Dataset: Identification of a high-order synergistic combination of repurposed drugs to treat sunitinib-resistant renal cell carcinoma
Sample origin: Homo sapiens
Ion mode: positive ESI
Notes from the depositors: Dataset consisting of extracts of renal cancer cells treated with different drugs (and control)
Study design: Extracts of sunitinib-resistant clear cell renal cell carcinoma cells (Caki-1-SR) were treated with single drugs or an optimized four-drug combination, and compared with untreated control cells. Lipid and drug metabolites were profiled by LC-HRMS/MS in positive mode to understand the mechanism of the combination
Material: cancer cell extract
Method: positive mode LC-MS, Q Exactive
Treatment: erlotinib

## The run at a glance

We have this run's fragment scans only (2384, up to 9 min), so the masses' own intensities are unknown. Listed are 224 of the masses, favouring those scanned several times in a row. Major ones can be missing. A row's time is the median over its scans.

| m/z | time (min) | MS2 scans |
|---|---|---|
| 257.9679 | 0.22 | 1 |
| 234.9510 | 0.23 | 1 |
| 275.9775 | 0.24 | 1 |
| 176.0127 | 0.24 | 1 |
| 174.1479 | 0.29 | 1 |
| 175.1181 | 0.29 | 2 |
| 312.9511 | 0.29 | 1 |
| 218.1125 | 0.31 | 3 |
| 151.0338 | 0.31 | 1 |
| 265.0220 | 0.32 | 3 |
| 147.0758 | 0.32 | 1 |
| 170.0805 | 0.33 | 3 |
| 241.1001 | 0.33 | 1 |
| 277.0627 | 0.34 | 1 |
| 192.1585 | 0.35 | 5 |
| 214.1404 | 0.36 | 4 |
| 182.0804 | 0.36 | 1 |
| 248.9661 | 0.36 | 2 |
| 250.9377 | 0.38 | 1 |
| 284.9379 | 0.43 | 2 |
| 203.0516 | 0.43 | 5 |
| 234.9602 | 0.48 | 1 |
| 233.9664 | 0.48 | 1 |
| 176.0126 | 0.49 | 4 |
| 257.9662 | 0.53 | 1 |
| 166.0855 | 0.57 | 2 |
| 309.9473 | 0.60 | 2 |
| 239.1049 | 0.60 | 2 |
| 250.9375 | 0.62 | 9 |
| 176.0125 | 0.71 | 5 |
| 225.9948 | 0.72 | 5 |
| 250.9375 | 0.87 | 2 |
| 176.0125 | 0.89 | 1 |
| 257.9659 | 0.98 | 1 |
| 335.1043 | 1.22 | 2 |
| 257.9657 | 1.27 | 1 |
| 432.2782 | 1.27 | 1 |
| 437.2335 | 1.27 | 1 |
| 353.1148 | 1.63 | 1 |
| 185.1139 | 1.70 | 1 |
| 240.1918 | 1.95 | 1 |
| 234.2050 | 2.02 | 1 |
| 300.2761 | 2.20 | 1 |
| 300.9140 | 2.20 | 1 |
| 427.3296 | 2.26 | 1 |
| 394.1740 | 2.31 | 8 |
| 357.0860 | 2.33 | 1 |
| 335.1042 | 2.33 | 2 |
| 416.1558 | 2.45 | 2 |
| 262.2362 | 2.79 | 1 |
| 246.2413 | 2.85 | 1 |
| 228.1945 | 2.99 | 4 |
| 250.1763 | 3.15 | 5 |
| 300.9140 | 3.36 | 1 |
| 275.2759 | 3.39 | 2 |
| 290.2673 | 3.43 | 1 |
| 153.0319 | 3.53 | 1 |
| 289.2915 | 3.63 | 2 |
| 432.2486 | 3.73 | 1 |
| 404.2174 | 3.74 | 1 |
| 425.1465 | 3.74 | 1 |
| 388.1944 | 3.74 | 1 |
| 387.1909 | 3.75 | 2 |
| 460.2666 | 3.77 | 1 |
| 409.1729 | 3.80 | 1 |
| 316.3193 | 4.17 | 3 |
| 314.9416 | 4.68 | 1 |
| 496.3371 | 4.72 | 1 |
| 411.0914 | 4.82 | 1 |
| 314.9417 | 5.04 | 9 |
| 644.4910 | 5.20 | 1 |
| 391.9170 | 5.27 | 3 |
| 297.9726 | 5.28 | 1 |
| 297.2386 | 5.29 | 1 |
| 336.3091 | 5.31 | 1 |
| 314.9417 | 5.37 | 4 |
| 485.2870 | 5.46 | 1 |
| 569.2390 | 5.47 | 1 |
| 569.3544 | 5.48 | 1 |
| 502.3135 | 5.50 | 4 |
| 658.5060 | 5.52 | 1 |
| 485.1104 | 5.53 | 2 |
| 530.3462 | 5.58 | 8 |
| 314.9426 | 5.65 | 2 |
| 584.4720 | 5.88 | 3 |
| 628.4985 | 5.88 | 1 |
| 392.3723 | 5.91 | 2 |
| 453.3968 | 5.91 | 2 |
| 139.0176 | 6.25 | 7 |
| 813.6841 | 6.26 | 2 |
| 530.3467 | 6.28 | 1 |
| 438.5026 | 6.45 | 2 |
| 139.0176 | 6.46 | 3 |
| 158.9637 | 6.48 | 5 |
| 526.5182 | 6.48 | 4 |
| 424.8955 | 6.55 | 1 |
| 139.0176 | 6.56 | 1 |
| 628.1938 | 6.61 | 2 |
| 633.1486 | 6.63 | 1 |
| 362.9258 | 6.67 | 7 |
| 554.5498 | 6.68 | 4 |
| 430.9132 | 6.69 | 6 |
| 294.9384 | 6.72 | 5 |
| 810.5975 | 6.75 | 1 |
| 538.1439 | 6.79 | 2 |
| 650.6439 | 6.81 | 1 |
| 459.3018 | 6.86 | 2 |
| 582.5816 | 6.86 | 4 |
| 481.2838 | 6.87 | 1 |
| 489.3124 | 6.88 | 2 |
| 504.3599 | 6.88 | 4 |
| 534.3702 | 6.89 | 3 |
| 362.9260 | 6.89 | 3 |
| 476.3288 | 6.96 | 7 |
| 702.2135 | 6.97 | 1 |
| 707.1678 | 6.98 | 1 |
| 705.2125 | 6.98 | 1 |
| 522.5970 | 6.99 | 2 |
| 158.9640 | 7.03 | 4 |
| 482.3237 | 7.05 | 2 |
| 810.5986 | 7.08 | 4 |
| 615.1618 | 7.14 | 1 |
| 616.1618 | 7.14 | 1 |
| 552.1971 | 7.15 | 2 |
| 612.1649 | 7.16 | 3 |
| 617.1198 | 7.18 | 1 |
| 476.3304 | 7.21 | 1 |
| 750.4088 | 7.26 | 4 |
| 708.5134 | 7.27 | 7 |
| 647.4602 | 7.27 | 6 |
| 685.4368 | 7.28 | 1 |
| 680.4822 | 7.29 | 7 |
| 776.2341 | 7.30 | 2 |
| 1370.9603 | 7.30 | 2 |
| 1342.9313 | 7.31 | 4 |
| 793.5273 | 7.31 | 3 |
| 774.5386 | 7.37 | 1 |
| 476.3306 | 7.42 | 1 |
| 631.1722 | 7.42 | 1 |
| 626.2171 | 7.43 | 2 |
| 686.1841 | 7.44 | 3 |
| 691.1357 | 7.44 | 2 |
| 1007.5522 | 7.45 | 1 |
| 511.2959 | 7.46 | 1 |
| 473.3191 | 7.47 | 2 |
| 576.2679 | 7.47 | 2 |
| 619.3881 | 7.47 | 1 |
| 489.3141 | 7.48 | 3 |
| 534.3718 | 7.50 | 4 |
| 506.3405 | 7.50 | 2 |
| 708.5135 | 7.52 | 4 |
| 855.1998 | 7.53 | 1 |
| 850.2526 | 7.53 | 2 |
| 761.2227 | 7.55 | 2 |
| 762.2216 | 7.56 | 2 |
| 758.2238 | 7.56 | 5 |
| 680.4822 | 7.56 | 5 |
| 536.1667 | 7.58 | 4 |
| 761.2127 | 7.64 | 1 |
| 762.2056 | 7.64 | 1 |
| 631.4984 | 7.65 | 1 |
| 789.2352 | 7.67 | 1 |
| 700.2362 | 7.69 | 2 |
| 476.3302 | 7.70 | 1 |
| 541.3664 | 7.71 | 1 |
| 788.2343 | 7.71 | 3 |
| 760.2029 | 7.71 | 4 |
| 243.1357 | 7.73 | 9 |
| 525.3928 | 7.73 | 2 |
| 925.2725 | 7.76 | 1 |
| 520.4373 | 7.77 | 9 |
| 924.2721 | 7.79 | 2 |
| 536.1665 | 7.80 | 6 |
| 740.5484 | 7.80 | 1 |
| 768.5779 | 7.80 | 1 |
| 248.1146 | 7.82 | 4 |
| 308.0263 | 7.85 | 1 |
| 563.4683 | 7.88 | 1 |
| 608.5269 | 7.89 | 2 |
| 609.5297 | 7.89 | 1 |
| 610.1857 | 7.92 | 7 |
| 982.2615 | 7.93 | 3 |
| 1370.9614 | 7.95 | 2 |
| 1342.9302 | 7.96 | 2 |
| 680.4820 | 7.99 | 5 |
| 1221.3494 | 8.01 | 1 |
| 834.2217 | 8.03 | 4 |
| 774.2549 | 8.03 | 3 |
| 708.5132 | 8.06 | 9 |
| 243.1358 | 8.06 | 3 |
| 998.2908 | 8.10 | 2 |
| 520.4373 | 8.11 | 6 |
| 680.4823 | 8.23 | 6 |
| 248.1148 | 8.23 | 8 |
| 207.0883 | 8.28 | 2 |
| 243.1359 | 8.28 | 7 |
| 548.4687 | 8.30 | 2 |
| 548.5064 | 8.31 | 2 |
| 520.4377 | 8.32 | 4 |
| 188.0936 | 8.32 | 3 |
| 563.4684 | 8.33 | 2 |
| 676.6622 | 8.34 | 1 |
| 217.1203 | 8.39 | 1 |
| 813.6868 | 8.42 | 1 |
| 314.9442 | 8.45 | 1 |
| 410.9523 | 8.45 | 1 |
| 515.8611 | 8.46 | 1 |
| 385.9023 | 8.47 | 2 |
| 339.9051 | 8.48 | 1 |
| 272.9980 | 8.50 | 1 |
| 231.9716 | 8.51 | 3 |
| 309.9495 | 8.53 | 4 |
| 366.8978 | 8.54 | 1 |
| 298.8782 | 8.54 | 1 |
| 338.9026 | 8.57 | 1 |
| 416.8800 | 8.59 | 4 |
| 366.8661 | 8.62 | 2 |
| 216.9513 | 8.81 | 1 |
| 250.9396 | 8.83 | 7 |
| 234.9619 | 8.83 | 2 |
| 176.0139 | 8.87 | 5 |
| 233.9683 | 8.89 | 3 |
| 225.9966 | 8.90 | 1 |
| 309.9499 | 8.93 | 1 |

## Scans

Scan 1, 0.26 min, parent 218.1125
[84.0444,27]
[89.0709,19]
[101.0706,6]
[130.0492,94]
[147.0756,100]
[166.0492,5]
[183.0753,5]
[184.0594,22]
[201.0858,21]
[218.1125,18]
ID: Neutral formula C8H15N3O4 ([M+H]+); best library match Alanyl-l-glutamine, SMILES CC(N)C(=O)NC(CCC(N)=O)C(=O)O. (Carboxylic acids and derivatives).
Peak assignments: 218.1125: precursor | 201.0858: C8H13N2O4+ (NH3 lost) | 183.0753: C8H11N2O3+ (H2O + NH3 lost) | 147.0756: C5H11N2O3+ (C3H5NO lost) | 130.0492: C5H8NO3+ from *C(CCC(N)=O)C(=O)O | 101.0706: C4H9N2O+ (C4H7NO3 lost) | 89.0709: C3H9N2O+ (C5H7NO3 lost) | 84.0444: C4H6NO+ (C4H10N2O3 lost)

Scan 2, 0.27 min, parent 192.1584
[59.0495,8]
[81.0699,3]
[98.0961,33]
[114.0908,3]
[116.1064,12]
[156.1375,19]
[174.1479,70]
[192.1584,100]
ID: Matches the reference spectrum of Triisopropanolamine. Formula C9H21NO3, ion [M+H]+, structure CC(O)CN(CC(C)O)CC(C)O.
Peak assignments: 192.1584: precursor | 174.1479: C9H20NO2+ (H2O lost) | 156.1375: C9H18NO+ (2 H2O lost) | 116.1064: C6H14NO+ (C3H8O2 lost) | 114.0908: C6H12NO+ | 98.0961: C6H12N+ | 81.0699: C6H9+ | 59.0495: C3H7O+ (C6H15NO2 lost)

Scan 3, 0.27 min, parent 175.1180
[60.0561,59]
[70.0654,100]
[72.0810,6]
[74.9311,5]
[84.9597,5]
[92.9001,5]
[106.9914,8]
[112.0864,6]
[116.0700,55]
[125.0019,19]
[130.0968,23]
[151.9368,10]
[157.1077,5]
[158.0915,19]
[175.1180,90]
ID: C6H14N4O2, seen as [M+H]+. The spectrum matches Arginine, N=C(N)NCCCC(N)C(=O)O (MSI level 2). (Organic acids and derivatives > Carboxylic acids and derivatives).
Peak assignments: 175.1180: precursor | 158.0915: C6H12N3O2+ (NH3 lost) | 157.1077: C6H13N4O+ (H2O lost) | 130.0968: C5H12N3O+ (CH3NO lost) | 116.0700: C5H10NO2+ from *CCCC(N)C(=O)O | 112.0864: C5H10N3+ (CH5NO2 lost) | 72.0810: C4H10N+ (C2H5N3O2 lost) | 70.0654: C4H8N+ (C2H7N3O2 lost)

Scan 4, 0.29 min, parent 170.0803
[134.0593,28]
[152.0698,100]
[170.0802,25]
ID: [M+H]+ of C8H11NO3: pyridoxine, Cc1ncc(CO)c(CO)c1O. Confidence 0.90. Class: Pyridines and derivatives.
Peak assignments: 170.0802: precursor | 152.0698: C8H10NO2+ (H2O lost) | 134.0593: C8H8NO+ (2 H2O lost)
Ranked candidates for C8H11NO3 [M+H]+: pyridoxine, Cc1ncc(CO)c(CO)c1O: 0.90 | something else: 0.10

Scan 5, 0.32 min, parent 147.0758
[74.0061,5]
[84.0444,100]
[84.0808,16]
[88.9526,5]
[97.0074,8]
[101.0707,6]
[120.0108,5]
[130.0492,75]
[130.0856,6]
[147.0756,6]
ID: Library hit: Glutamine; C5H10N2O3; [M+H]+; NC(=O)CCC(N)C(=O)O. Class: Organic acids and derivatives / Carboxylic acids and derivatives.
Peak assignments: 147.0756: precursor | 130.0492: C5H8NO3+ (NH3 lost) | 101.0707: C4H9N2O+ (CH2O2 lost) | 84.0444: C4H6NO+ (CH5NO2 lost)

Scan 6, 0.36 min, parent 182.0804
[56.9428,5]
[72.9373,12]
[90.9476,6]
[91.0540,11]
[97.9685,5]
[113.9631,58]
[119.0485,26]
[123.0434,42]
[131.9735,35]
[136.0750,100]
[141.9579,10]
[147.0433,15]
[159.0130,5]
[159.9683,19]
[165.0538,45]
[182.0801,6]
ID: [M+H]+ of C9H11NO3: Tyrosine, NC(Cc1ccc(O)cc1)C(=O)O. Confidence 0.94. Class: Carboxylic acids and derivatives.
Peak assignments: 182.0801: precursor | 165.0538: C9H9O3+ (NH3 lost) | 147.0433: C9H7O2+ (H2O + NH3 lost) | 136.0750: C8H10NO+ tyrosine immonium | 123.0434: C7H7O2+ (C2H5NO lost) | 119.0485: C8H7O+ (CH5NO2 lost) | 91.0540: C7H7+ benzyl/tropylium
Ranked candidates for C9H11NO3 [M+H]+: Tyrosine, NC(Cc1ccc(O)cc1)C(=O)O: 0.94 | something else: 0.06

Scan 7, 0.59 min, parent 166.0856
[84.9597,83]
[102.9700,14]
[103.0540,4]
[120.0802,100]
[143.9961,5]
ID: [M+H]+ of C9H11NO2, probably Phenylalanine, NC(Cc1ccccc1)C(=O)O. Confidence 0.83.
Peak assignments: 120.0802: C8H10N+ phenylalanine immonium | 103.0540: C8H7+ (CH5NO2 lost)
Ranked candidates for C9H11NO2 [M+H]+: Phenylalanine, NC(Cc1ccccc1)C(=O)O: 0.83 | something else: 0.17

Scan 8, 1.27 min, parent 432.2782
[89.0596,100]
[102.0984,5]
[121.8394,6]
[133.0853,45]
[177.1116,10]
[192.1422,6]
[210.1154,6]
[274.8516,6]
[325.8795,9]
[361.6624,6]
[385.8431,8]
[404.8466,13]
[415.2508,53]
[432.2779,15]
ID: [M+NH4]+ of C18H38O10, probably Nonaethylene glycol, OCCOCCOCCOCCOCCOCCOCCOCCOCCO. Confidence 0.84. Class: Organooxygen compounds.
Peak assignments: 432.2779: precursor | 415.2508: C18H39O10+ (NH3 lost) | 177.1116: C8H17O4+ from *CCOCCOCCOCCO | 133.0853: C6H13O3+ from *CCOCCOCCO | 89.0596: C4H9O2+ from *CCOCCO
Ranked candidates for C18H38O10 [M+NH4]+: Nonaethylene glycol, OCCOCCOCCOCCOCCOCCOCCOCCOCCO: 0.84 | something else: 0.16

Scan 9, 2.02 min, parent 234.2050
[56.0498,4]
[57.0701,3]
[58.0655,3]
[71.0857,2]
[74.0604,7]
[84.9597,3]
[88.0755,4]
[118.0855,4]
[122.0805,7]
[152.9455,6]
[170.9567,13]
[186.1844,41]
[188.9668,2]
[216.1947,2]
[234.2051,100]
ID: Tentatively N,N-bis(2-hydroxyethyl)octan-1-amine oxide, CCCCCCCC[N+]([O-])(CCO)CCO (C12H27NO3, [M+H]+). Confidence 0.51. Class: Organonitrogen compounds.
Peak assignments: 234.2051: precursor | 216.1947: C12H26NO2+ (H2O lost) | 186.1844: C11H24NO+ (CH4O2 lost) | 122.0805: C4H12NO3+ (C8H16 lost) | 118.0855: C5H12NO2+ (C7H16O lost) | 88.0755: C4H10NO+ (C8H18O2 lost) | 74.0604: C3H8NO+ (C9H20O2 lost) | 71.0857: C5H11+ (C7H17NO3 lost) | 58.0655: C3H8N+ (C9H20O3 lost) | 57.0701: C4H9+ (C8H19NO3 lost) | 56.0498: C3H6N+
Ranked candidates for C12H27NO3 [M+H]+: N,N-bis(2-hydroxyethyl)octan-1-amine oxide, CCCCCCCC[N+]([O-])(CCO)CCO: 0.51 | CCCCC(CC)C[N+]([O-])(CCO)CCO (in silico): 0.03 | something else: 0.46

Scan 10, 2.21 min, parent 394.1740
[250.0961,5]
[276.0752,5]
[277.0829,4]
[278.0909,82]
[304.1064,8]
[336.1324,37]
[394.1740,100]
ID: Putatively Erlotinib (C22H23N3O4, [M+H]+): C#Cc1cccc(Nc2ncnc3cc(OCCOC)c(OCCOC)cc23)c1. Class: Diazanaphthalenes.
Peak assignments: 394.1740: precursor | 336.1324: C19H18N3O3+ (C3H6O lost) | 304.1064: C18H14N3O2+ (C4H10O2 lost) | 278.0909: C16H12N3O2+ (C6H12O2 lost) | 277.0829: C18H13O3+ (C4H11N3O lost) | 276.0752: C16H10N3O2+ (C6H14O2 lost) | 250.0961: C15H12N3O+ (C7H12O3 lost)

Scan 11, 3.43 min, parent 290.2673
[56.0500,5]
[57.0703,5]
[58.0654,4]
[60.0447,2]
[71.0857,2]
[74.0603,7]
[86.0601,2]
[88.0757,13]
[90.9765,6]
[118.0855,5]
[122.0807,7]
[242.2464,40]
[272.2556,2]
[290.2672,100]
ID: Tentatively N,N-bis(2-hydroxyethyl)dodecan-1-amine oxide, CCCCCCCCCCCC[N+]([O-])(CCO)CCO or a related isomer (C16H35NO3, [M+H]+). Confidence 0.55.
Peak assignments: 290.2672: precursor | 272.2556: C16H34NO2+ (H2O lost) | 242.2464: C15H32NO+ (CH4O2 lost) | 122.0807: C4H12NO3+ (C12H24 lost) | 118.0855: C5H12NO2+ (C11H24O lost) | 88.0757: C4H10NO+ | 86.0601: C4H8NO+ | 74.0603: C3H8NO+ | 71.0857: C5H11+ | 60.0447: C2H6NO+ | 58.0654: C3H8N+ | 57.0703: C4H9+ | 56.0500: C3H6N+

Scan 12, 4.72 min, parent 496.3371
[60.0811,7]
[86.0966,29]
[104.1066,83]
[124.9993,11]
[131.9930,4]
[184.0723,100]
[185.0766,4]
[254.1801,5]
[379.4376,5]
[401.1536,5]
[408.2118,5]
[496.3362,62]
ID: LPC 16:0, C24H50NO7P, [M+H]+; lysophosphatidylcholine by its class-specific fragments.
Peak assignments: 496.3362: precursor | 184.0723: C5H15NO4P+ | 124.9993: C2H6O4P+ | 104.1066: C5H14NO+ | 86.0966: C5H12N+ | 60.0811: C3H10N+

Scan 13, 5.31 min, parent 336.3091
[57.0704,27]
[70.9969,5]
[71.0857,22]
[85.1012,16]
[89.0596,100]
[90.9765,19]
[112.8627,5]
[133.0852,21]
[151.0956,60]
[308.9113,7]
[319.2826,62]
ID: Likely Triethylene Glycol Monododecyl Ether, CCCCCCCCCCCCOCCOCCOCCO or a close isomer (C18H38O4, [M+NH4]+). Confidence 0.77. Class: Organooxygen compounds.
Peak assignments: 319.2826: C18H39O4+ (NH3 lost) | 151.0956: C6H15O4+ (C12H27N lost) | 85.1012: C6H13+ | 71.0857: C5H11+ | 57.0704: C4H9+

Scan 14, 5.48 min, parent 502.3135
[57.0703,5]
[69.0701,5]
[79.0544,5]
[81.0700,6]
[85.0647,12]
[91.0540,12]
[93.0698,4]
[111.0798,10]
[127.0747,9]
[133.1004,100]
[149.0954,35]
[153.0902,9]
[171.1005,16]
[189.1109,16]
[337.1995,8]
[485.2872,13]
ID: [M+NH4]+ of C29H40O6; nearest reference CCCc1ccc(C2OC(C(O)CO)C3OC(c4ccc(CCC)cc4)OC(CCC)C3O2)cc1, or a close isomer. (Benzenoids / Benzene and substituted derivatives).
Peak assignments: 485.2872: C29H41O6+ (NH3 lost) | 189.1109: C9H17O4+ | 171.1005: C9H15O3+ | 153.0902: C9H13O2+ | 149.0954: C10H13O+ | 133.1004: C10H13+ | 91.0540: C7H7+ | 85.0647: C5H9O+ | 79.0544: C6H7+

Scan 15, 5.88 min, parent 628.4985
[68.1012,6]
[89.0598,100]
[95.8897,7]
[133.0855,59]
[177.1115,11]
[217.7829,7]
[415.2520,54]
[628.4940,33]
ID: Tentatively CCCCCCCCCCCCCCOCCOCCOCCOCCOCCOCCOCCOCCOCCO or a related isomer (C32H66O10, [M+NH4]+). Confidence 0.65. Class: Organooxygen compounds.
Peak assignments: 628.4940: precursor | 415.2520: C18H39O10+ | 177.1115: C8H17O4+ | 133.0855: C6H13O3+ | 89.0598: C4H9O2+

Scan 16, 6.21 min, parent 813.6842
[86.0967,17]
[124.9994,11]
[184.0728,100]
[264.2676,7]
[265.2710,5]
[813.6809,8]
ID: Level 3: SM 42:2;O2 | C47H93N2O6P | [M+H]+.
Peak assignments: 813.6809: precursor | 264.2676: C18H34N+ | 184.0728: C5H15NO4P+ | 86.0967: C5H12N+

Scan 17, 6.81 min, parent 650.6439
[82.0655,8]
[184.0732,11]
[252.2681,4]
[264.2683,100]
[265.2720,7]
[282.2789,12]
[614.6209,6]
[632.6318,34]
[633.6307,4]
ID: The fragments point to ceramide: Cer 18:1;O2/24:0, C42H83NO3, [M+H]+. Double-bond positions are not determined.
Peak assignments: 632.6318: C42H82NO2+ (H2O lost) | 614.6209: C42H80NO+ (2 H2O lost) | 282.2789: C18H36NO+ | 264.2683: C18H34N+ | 252.2681: C17H34N+ | 82.0655: C5H8N+

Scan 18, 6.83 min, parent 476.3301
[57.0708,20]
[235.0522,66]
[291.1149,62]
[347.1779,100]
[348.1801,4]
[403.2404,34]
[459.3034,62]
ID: Tentatively bis(2,4-ditert-butylphenyl) hydrogen phosphite, CC(C)(C)c1ccc(OP(O)Oc2ccc(C(C)(C)C)cc2C(C)(C)C)c(C(C)(C)C)c1 (C28H43O3P, [M+NH4]+). Confidence 0.58. Class: Benzene and substituted derivatives.
Peak assignments: 459.3034: C28H44O3P+ (NH3 lost) | 403.2404: C24H36O3P+ (C4H11N lost) | 347.1779: C20H28O3P+ (C8H19N lost) | 291.1149: C16H20O3P+ (C12H27N lost) | 57.0708: C4H9+
Ranked candidates for C28H43O3P [M+NH4]+: bis(2,4-ditert-butylphenyl) hydrogen phosphite, CC(C)(C)c1ccc(OP(O)Oc2ccc(C(C)(C)C)cc2C(C)(C)C)c(C(C)(C)C)c1: 0.58 | something else: 0.42

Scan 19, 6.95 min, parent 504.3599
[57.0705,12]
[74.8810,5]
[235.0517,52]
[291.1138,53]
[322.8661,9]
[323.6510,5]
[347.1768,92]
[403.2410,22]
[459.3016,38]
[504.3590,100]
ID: Tentatively bis(2,4-ditert-butylphenyl) ethyl phosphite, CCOP(Oc1ccc(C(C)(C)C)cc1C(C)(C)C)Oc1ccc(C(C)(C)C)cc1C(C)(C)C (C30H47O3P, [M+NH4]+). Confidence 0.62.
Peak assignments: 504.3590: precursor | 459.3016: C28H44O3P+ (C2H7N lost) | 403.2410: C24H36O3P+ (C6H15N lost) | 347.1768: C20H28O3P+ (C10H23N lost) | 291.1138: C16H20O3P+ | 57.0705: C4H9+
Ranked candidates for C30H47O3P [M+NH4]+: bis(2,4-ditert-butylphenyl) ethyl phosphite, CCOP(Oc1ccc(C(C)(C)C)cc1C(C)(C)C)Oc1ccc(C(C)(C)C)cc1C(C)(C)C: 0.62 | something else: 0.38

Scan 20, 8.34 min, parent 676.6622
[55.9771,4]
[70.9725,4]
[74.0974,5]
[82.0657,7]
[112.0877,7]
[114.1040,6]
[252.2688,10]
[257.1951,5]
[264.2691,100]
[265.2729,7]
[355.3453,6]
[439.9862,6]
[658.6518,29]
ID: Tentatively the lipid Cer 44:2;O2 (C44H85NO3, [M+H]+). Confidence 0.63.
Peak assignments: 658.6518: C44H84NO2+ (H2O lost) | 264.2691: C18H34N+ | 252.2688: C17H34N+ | 82.0657: C5H8N+ | 74.0974: C4H12N+

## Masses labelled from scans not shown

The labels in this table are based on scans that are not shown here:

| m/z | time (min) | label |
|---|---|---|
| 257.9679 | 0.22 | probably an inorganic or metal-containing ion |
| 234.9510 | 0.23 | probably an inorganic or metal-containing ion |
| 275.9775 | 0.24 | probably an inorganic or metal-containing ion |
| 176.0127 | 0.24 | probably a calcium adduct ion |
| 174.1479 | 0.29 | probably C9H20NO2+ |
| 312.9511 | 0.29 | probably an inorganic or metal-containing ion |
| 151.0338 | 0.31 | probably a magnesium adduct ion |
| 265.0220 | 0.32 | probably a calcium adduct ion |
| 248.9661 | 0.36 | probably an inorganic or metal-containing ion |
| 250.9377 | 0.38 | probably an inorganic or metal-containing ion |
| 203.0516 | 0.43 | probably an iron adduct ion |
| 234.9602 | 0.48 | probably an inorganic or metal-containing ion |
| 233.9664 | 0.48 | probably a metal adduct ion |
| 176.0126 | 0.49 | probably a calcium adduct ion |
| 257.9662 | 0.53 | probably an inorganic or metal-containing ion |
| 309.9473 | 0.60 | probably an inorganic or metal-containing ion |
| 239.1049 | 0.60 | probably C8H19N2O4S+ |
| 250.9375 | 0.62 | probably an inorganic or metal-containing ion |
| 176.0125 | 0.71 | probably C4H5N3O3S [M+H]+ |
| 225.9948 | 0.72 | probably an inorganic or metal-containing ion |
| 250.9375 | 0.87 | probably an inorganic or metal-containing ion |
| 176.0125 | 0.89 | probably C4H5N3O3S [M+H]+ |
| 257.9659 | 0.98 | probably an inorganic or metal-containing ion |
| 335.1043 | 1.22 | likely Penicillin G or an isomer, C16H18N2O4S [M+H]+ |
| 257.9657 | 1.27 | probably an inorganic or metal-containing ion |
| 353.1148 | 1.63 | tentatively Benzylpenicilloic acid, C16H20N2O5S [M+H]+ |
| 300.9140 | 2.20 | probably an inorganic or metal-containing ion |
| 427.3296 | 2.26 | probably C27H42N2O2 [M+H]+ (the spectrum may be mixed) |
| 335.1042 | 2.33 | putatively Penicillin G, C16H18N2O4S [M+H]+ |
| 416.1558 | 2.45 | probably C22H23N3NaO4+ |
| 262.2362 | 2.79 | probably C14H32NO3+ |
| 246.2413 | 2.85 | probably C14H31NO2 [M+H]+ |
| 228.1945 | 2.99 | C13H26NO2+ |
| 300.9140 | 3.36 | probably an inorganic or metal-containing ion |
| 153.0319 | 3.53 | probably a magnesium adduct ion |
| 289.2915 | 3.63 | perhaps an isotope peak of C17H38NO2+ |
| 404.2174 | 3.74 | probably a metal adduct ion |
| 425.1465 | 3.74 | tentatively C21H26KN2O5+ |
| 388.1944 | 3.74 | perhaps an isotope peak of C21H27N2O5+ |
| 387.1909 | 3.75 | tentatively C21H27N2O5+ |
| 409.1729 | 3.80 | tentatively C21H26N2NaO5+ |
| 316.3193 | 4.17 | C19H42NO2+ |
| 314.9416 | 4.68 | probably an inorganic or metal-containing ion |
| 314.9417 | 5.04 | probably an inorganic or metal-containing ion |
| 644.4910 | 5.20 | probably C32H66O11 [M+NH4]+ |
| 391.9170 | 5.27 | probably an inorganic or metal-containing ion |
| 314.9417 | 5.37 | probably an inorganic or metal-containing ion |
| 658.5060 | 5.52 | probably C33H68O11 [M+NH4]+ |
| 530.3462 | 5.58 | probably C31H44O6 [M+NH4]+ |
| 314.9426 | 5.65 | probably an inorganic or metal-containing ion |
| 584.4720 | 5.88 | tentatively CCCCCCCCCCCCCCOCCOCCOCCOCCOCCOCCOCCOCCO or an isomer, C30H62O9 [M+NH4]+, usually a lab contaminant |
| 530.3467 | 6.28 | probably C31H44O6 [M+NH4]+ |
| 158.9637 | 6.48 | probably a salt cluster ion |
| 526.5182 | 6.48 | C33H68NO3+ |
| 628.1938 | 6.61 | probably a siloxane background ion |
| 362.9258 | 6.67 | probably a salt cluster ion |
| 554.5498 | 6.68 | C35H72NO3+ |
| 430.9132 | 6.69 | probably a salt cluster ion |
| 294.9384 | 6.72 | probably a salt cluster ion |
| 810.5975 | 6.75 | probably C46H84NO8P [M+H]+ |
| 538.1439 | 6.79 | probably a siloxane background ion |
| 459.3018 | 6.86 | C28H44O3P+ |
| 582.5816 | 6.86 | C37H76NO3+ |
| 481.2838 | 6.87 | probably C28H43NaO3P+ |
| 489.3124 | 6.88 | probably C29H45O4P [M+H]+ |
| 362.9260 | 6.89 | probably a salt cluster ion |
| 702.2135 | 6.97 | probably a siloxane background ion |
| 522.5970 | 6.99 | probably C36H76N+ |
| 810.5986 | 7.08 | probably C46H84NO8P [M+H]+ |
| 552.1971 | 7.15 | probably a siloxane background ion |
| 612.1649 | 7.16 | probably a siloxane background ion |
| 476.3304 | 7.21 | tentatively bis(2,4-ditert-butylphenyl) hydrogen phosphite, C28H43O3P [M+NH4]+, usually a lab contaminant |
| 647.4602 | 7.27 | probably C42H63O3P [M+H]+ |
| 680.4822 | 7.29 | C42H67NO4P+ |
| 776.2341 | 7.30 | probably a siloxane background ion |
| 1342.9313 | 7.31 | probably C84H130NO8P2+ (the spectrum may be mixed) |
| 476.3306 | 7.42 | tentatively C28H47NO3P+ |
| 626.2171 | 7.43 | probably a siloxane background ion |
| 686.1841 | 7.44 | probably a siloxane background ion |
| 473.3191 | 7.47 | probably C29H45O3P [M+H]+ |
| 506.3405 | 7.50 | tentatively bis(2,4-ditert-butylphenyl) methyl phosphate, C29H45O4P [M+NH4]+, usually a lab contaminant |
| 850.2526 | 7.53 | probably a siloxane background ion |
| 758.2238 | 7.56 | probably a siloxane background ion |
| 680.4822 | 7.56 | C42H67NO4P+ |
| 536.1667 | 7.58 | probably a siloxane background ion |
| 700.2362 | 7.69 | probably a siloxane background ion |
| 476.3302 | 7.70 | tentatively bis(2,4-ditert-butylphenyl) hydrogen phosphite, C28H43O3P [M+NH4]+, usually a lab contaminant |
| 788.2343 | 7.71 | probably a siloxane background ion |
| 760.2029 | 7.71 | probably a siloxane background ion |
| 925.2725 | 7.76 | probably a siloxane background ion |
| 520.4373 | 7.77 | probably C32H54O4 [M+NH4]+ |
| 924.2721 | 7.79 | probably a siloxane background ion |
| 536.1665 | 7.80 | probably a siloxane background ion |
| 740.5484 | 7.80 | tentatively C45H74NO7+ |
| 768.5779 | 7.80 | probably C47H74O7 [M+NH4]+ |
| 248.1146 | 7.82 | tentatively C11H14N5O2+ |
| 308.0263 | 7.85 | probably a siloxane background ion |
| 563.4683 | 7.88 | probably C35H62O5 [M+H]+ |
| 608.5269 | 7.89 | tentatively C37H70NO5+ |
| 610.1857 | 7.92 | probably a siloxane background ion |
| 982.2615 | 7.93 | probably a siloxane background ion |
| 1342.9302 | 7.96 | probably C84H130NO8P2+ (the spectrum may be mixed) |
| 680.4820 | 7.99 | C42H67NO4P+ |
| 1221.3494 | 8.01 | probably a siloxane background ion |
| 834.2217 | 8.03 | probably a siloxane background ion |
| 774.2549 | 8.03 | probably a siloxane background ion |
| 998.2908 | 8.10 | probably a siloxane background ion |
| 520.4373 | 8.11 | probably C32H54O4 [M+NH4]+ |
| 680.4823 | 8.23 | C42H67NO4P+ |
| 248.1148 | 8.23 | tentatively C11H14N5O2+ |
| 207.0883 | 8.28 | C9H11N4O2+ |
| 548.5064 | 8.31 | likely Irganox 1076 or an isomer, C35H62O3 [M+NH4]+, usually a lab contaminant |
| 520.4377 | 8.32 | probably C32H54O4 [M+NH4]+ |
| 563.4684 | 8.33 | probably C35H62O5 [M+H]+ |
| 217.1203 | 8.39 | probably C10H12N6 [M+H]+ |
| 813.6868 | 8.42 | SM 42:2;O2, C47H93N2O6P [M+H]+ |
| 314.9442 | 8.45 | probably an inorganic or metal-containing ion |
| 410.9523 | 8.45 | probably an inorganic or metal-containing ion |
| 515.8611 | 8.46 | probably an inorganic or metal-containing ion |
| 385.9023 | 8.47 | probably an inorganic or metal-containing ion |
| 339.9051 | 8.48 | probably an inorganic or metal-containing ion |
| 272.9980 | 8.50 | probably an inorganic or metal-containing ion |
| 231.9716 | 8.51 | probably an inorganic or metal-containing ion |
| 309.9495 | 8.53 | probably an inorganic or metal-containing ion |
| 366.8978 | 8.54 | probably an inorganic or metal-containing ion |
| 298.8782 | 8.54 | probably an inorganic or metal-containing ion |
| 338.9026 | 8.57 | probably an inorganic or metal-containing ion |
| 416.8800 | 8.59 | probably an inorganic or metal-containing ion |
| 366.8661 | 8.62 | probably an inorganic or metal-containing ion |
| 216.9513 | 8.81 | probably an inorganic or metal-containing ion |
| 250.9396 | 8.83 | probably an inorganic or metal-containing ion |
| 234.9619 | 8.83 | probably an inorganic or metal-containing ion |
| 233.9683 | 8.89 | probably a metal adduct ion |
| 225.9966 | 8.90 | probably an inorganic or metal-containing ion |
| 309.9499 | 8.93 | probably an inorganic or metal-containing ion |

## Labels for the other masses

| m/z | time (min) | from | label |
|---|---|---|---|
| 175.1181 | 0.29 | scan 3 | putatively Arginine, C6H14N4O2 [M+H]+ |
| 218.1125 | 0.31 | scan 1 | putatively Alanyl-l-glutamine, C8H15N3O4 [M+H]+ |
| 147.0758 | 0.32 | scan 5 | putatively Glutamine, C5H10N2O3 [M+H]+ |
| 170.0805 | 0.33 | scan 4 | pyridoxine, C8H11NO3 [M+H]+ |
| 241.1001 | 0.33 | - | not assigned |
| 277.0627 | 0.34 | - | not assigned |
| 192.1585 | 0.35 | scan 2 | putatively Triisopropanolamine, C9H21NO3 [M+H]+, usually a lab contaminant |
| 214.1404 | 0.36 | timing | probably [M+Na]+ of the molecule that gives 192.1585 (putatively Triisopropanolamine), usually a lab contaminant |
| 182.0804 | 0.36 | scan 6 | Tyrosine, C9H11NO3 [M+H]+ |
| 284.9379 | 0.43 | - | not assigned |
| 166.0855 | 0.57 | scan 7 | likely Phenylalanine, C9H11NO2 [M+H]+ |
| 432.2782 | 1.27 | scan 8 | likely Nonaethylene glycol, C18H38O10 [M+NH4]+, usually a lab contaminant |
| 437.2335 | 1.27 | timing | probably [M+Na]+ of the molecule that gives 432.2782 (likely Nonaethylene glycol), usually a lab contaminant |
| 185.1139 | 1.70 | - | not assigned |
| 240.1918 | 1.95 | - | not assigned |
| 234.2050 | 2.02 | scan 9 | tentatively N,N-bis(2-hydroxyethyl)octan-1-amine oxide, C12H27NO3 [M+H]+, usually a lab contaminant |
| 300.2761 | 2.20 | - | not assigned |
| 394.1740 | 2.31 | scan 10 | putatively Erlotinib, C22H23N3O4 [M+H]+ |
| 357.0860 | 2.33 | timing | probably [M+Na]+ of the molecule that gives 335.1042 (putatively Penicillin G) |
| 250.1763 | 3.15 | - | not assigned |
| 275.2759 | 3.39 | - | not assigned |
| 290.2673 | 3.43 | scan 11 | tentatively N,N-bis(2-hydroxyethyl)dodecan-1-amine oxide or an isomer, C16H35NO3 [M+H]+, usually a lab contaminant |
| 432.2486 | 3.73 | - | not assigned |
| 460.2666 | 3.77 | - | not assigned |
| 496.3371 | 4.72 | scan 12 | LPC 16:0, C24H50NO7P [M+H]+ |
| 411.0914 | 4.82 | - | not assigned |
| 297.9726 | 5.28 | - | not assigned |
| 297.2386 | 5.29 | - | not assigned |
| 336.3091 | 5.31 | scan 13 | likely Triethylene Glycol Monododecyl Ether or an isomer, C18H38O4 [M+NH4]+, usually a lab contaminant |
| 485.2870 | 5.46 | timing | probably [M+H]+ of the molecule that gives 502.3135 (C29H40O6) |
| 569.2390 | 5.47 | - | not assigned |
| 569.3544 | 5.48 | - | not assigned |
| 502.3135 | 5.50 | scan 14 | tentatively CCCc1ccc(C2OC(C(O)CO)C3OC(c4ccc(CCC)cc4)OC(CCC)C3O2)cc1 or an isomer, C29H40O6 [M+NH4]+ |
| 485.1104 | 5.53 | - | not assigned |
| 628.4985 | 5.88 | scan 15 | tentatively CCCCCCCCCCCCCCOCCOCCOCCOCCOCCOCCOCCOCCOCCO or an isomer, C32H66O10 [M+NH4]+, usually a lab contaminant |
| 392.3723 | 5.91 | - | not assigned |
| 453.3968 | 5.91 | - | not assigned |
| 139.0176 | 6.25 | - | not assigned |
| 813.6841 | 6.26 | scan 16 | SM 42:2;O2, C47H93N2O6P [M+H]+ |
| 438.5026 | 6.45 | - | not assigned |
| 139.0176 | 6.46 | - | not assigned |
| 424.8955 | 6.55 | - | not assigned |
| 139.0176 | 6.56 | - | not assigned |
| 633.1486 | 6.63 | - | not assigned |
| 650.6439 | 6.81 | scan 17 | Cer 18:1;O2/24:0, C42H83NO3 [M+H]+ |
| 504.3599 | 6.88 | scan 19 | tentatively bis(2,4-ditert-butylphenyl) ethyl phosphite, C30H47O3P [M+NH4]+, usually a lab contaminant |
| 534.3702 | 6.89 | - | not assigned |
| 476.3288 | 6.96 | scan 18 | tentatively bis(2,4-ditert-butylphenyl) hydrogen phosphite, C28H43O3P [M+NH4]+, usually a lab contaminant |
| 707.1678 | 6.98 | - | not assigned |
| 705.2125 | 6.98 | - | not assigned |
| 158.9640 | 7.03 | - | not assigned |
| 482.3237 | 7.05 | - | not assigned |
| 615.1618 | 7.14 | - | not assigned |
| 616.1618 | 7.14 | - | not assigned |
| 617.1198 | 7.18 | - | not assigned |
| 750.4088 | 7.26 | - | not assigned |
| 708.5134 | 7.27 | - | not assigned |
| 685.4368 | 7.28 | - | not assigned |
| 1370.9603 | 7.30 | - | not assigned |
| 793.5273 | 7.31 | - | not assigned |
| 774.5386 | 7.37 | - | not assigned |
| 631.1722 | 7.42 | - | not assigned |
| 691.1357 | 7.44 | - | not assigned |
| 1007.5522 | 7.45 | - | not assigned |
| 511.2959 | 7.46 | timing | probably [M+Na]+ of the molecule that gives 506.3405 (tentatively bis(2,4-ditert-butylphenyl) methyl phosphate), usually a lab contaminant |
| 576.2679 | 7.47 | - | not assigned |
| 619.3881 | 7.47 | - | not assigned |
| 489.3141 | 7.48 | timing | probably [M+H]+ of the molecule that gives 506.3405 (tentatively bis(2,4-ditert-butylphenyl) methyl phosphate), usually a lab contaminant |
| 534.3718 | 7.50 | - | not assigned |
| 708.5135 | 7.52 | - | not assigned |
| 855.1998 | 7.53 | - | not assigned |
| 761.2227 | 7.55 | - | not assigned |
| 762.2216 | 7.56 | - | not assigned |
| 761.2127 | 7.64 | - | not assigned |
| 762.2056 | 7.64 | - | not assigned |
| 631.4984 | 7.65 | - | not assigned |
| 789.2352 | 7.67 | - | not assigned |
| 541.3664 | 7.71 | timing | probably [M+K]+ of the molecule that gives 520.4373 (C32H54O4) |
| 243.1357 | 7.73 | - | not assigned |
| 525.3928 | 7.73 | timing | probably [M+Na]+ of the molecule that gives 520.4373 (C32H54O4) |
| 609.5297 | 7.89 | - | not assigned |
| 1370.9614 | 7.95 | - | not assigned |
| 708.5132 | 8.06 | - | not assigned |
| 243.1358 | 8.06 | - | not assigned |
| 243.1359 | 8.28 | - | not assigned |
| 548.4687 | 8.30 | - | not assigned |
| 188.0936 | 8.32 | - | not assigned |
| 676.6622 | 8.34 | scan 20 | tentatively Cer 44:2;O2, C44H85NO3 [M+H]+ |
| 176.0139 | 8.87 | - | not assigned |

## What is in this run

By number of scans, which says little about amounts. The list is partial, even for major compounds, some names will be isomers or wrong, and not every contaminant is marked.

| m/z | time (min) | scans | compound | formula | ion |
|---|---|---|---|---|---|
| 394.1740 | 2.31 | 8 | putatively Erlotinib | C22H23N3O4 | [M+H]+ |
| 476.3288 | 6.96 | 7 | tentatively bis(2,4-ditert-butylphenyl) hydrogen phosphite, usually a lab contaminant | C28H43O3P | [M+NH4]+ |
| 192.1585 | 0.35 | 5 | putatively Triisopropanolamine, usually a lab contaminant | C9H21NO3 | [M+H]+ |
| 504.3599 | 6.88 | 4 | tentatively bis(2,4-ditert-butylphenyl) ethyl phosphite, usually a lab contaminant | C30H47O3P | [M+NH4]+ |
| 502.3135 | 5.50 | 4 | tentatively CCCc1ccc(C2OC(C(O)CO)C3OC(c4ccc(CCC)cc4)OC(CCC)C3O2)cc1 or an isomer | C29H40O6 | [M+NH4]+ |
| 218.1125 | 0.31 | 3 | putatively Alanyl-l-glutamine | C8H15N3O4 | [M+H]+ |
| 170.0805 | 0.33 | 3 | pyridoxine | C8H11NO3 | [M+H]+ |
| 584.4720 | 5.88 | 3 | tentatively CCCCCCCCCCCCCCOCCOCCOCCOCCOCCOCCOCCOCCO or an isomer, usually a lab contaminant | C30H62O9 | [M+NH4]+ |
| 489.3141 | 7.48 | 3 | tentatively bis(2,4-ditert-butylphenyl) methyl phosphate, usually a lab contaminant | C29H45O4P | probably [M+H]+ |
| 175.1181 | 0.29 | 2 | putatively Arginine | C6H14N4O2 | [M+H]+ |
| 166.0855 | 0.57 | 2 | likely Phenylalanine | C9H11NO2 | [M+H]+ |
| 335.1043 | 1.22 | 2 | likely Penicillin G or an isomer | C16H18N2O4S | [M+H]+ |
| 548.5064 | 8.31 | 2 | likely Irganox 1076 or an isomer, usually a lab contaminant | C35H62O3 | [M+NH4]+ |
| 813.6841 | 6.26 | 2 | SM 42:2;O2 | C47H93N2O6P | [M+H]+ |
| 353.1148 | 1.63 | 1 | tentatively Benzylpenicilloic acid | C16H20N2O5S | [M+H]+ |
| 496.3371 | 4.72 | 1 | LPC 16:0 | C24H50NO7P | [M+H]+ |
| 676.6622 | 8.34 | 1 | tentatively Cer 44:2;O2 | C44H85NO3 | [M+H]+ |
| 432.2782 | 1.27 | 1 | likely Nonaethylene glycol, usually a lab contaminant | C18H38O10 | [M+NH4]+ |
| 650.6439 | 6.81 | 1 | Cer 18:1;O2/24:0 | C42H83NO3 | [M+H]+ |
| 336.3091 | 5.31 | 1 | likely Triethylene Glycol Monododecyl Ether or an isomer, usually a lab contaminant | C18H38O4 | [M+NH4]+ |
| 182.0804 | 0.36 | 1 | Tyrosine | C9H11NO3 | [M+H]+ |
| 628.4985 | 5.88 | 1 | tentatively CCCCCCCCCCCCCCOCCOCCOCCOCCOCCOCCOCCOCCOCCO or an isomer, usually a lab contaminant | C32H66O10 | [M+NH4]+ |
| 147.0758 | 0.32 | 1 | putatively Glutamine | C5H10N2O3 | [M+H]+ |
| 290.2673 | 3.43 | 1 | tentatively N,N-bis(2-hydroxyethyl)dodecan-1-amine oxide or an isomer, usually a lab contaminant | C16H35NO3 | [M+H]+ |
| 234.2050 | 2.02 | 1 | tentatively N,N-bis(2-hydroxyethyl)octan-1-amine oxide, usually a lab contaminant | C12H27NO3 | [M+H]+ |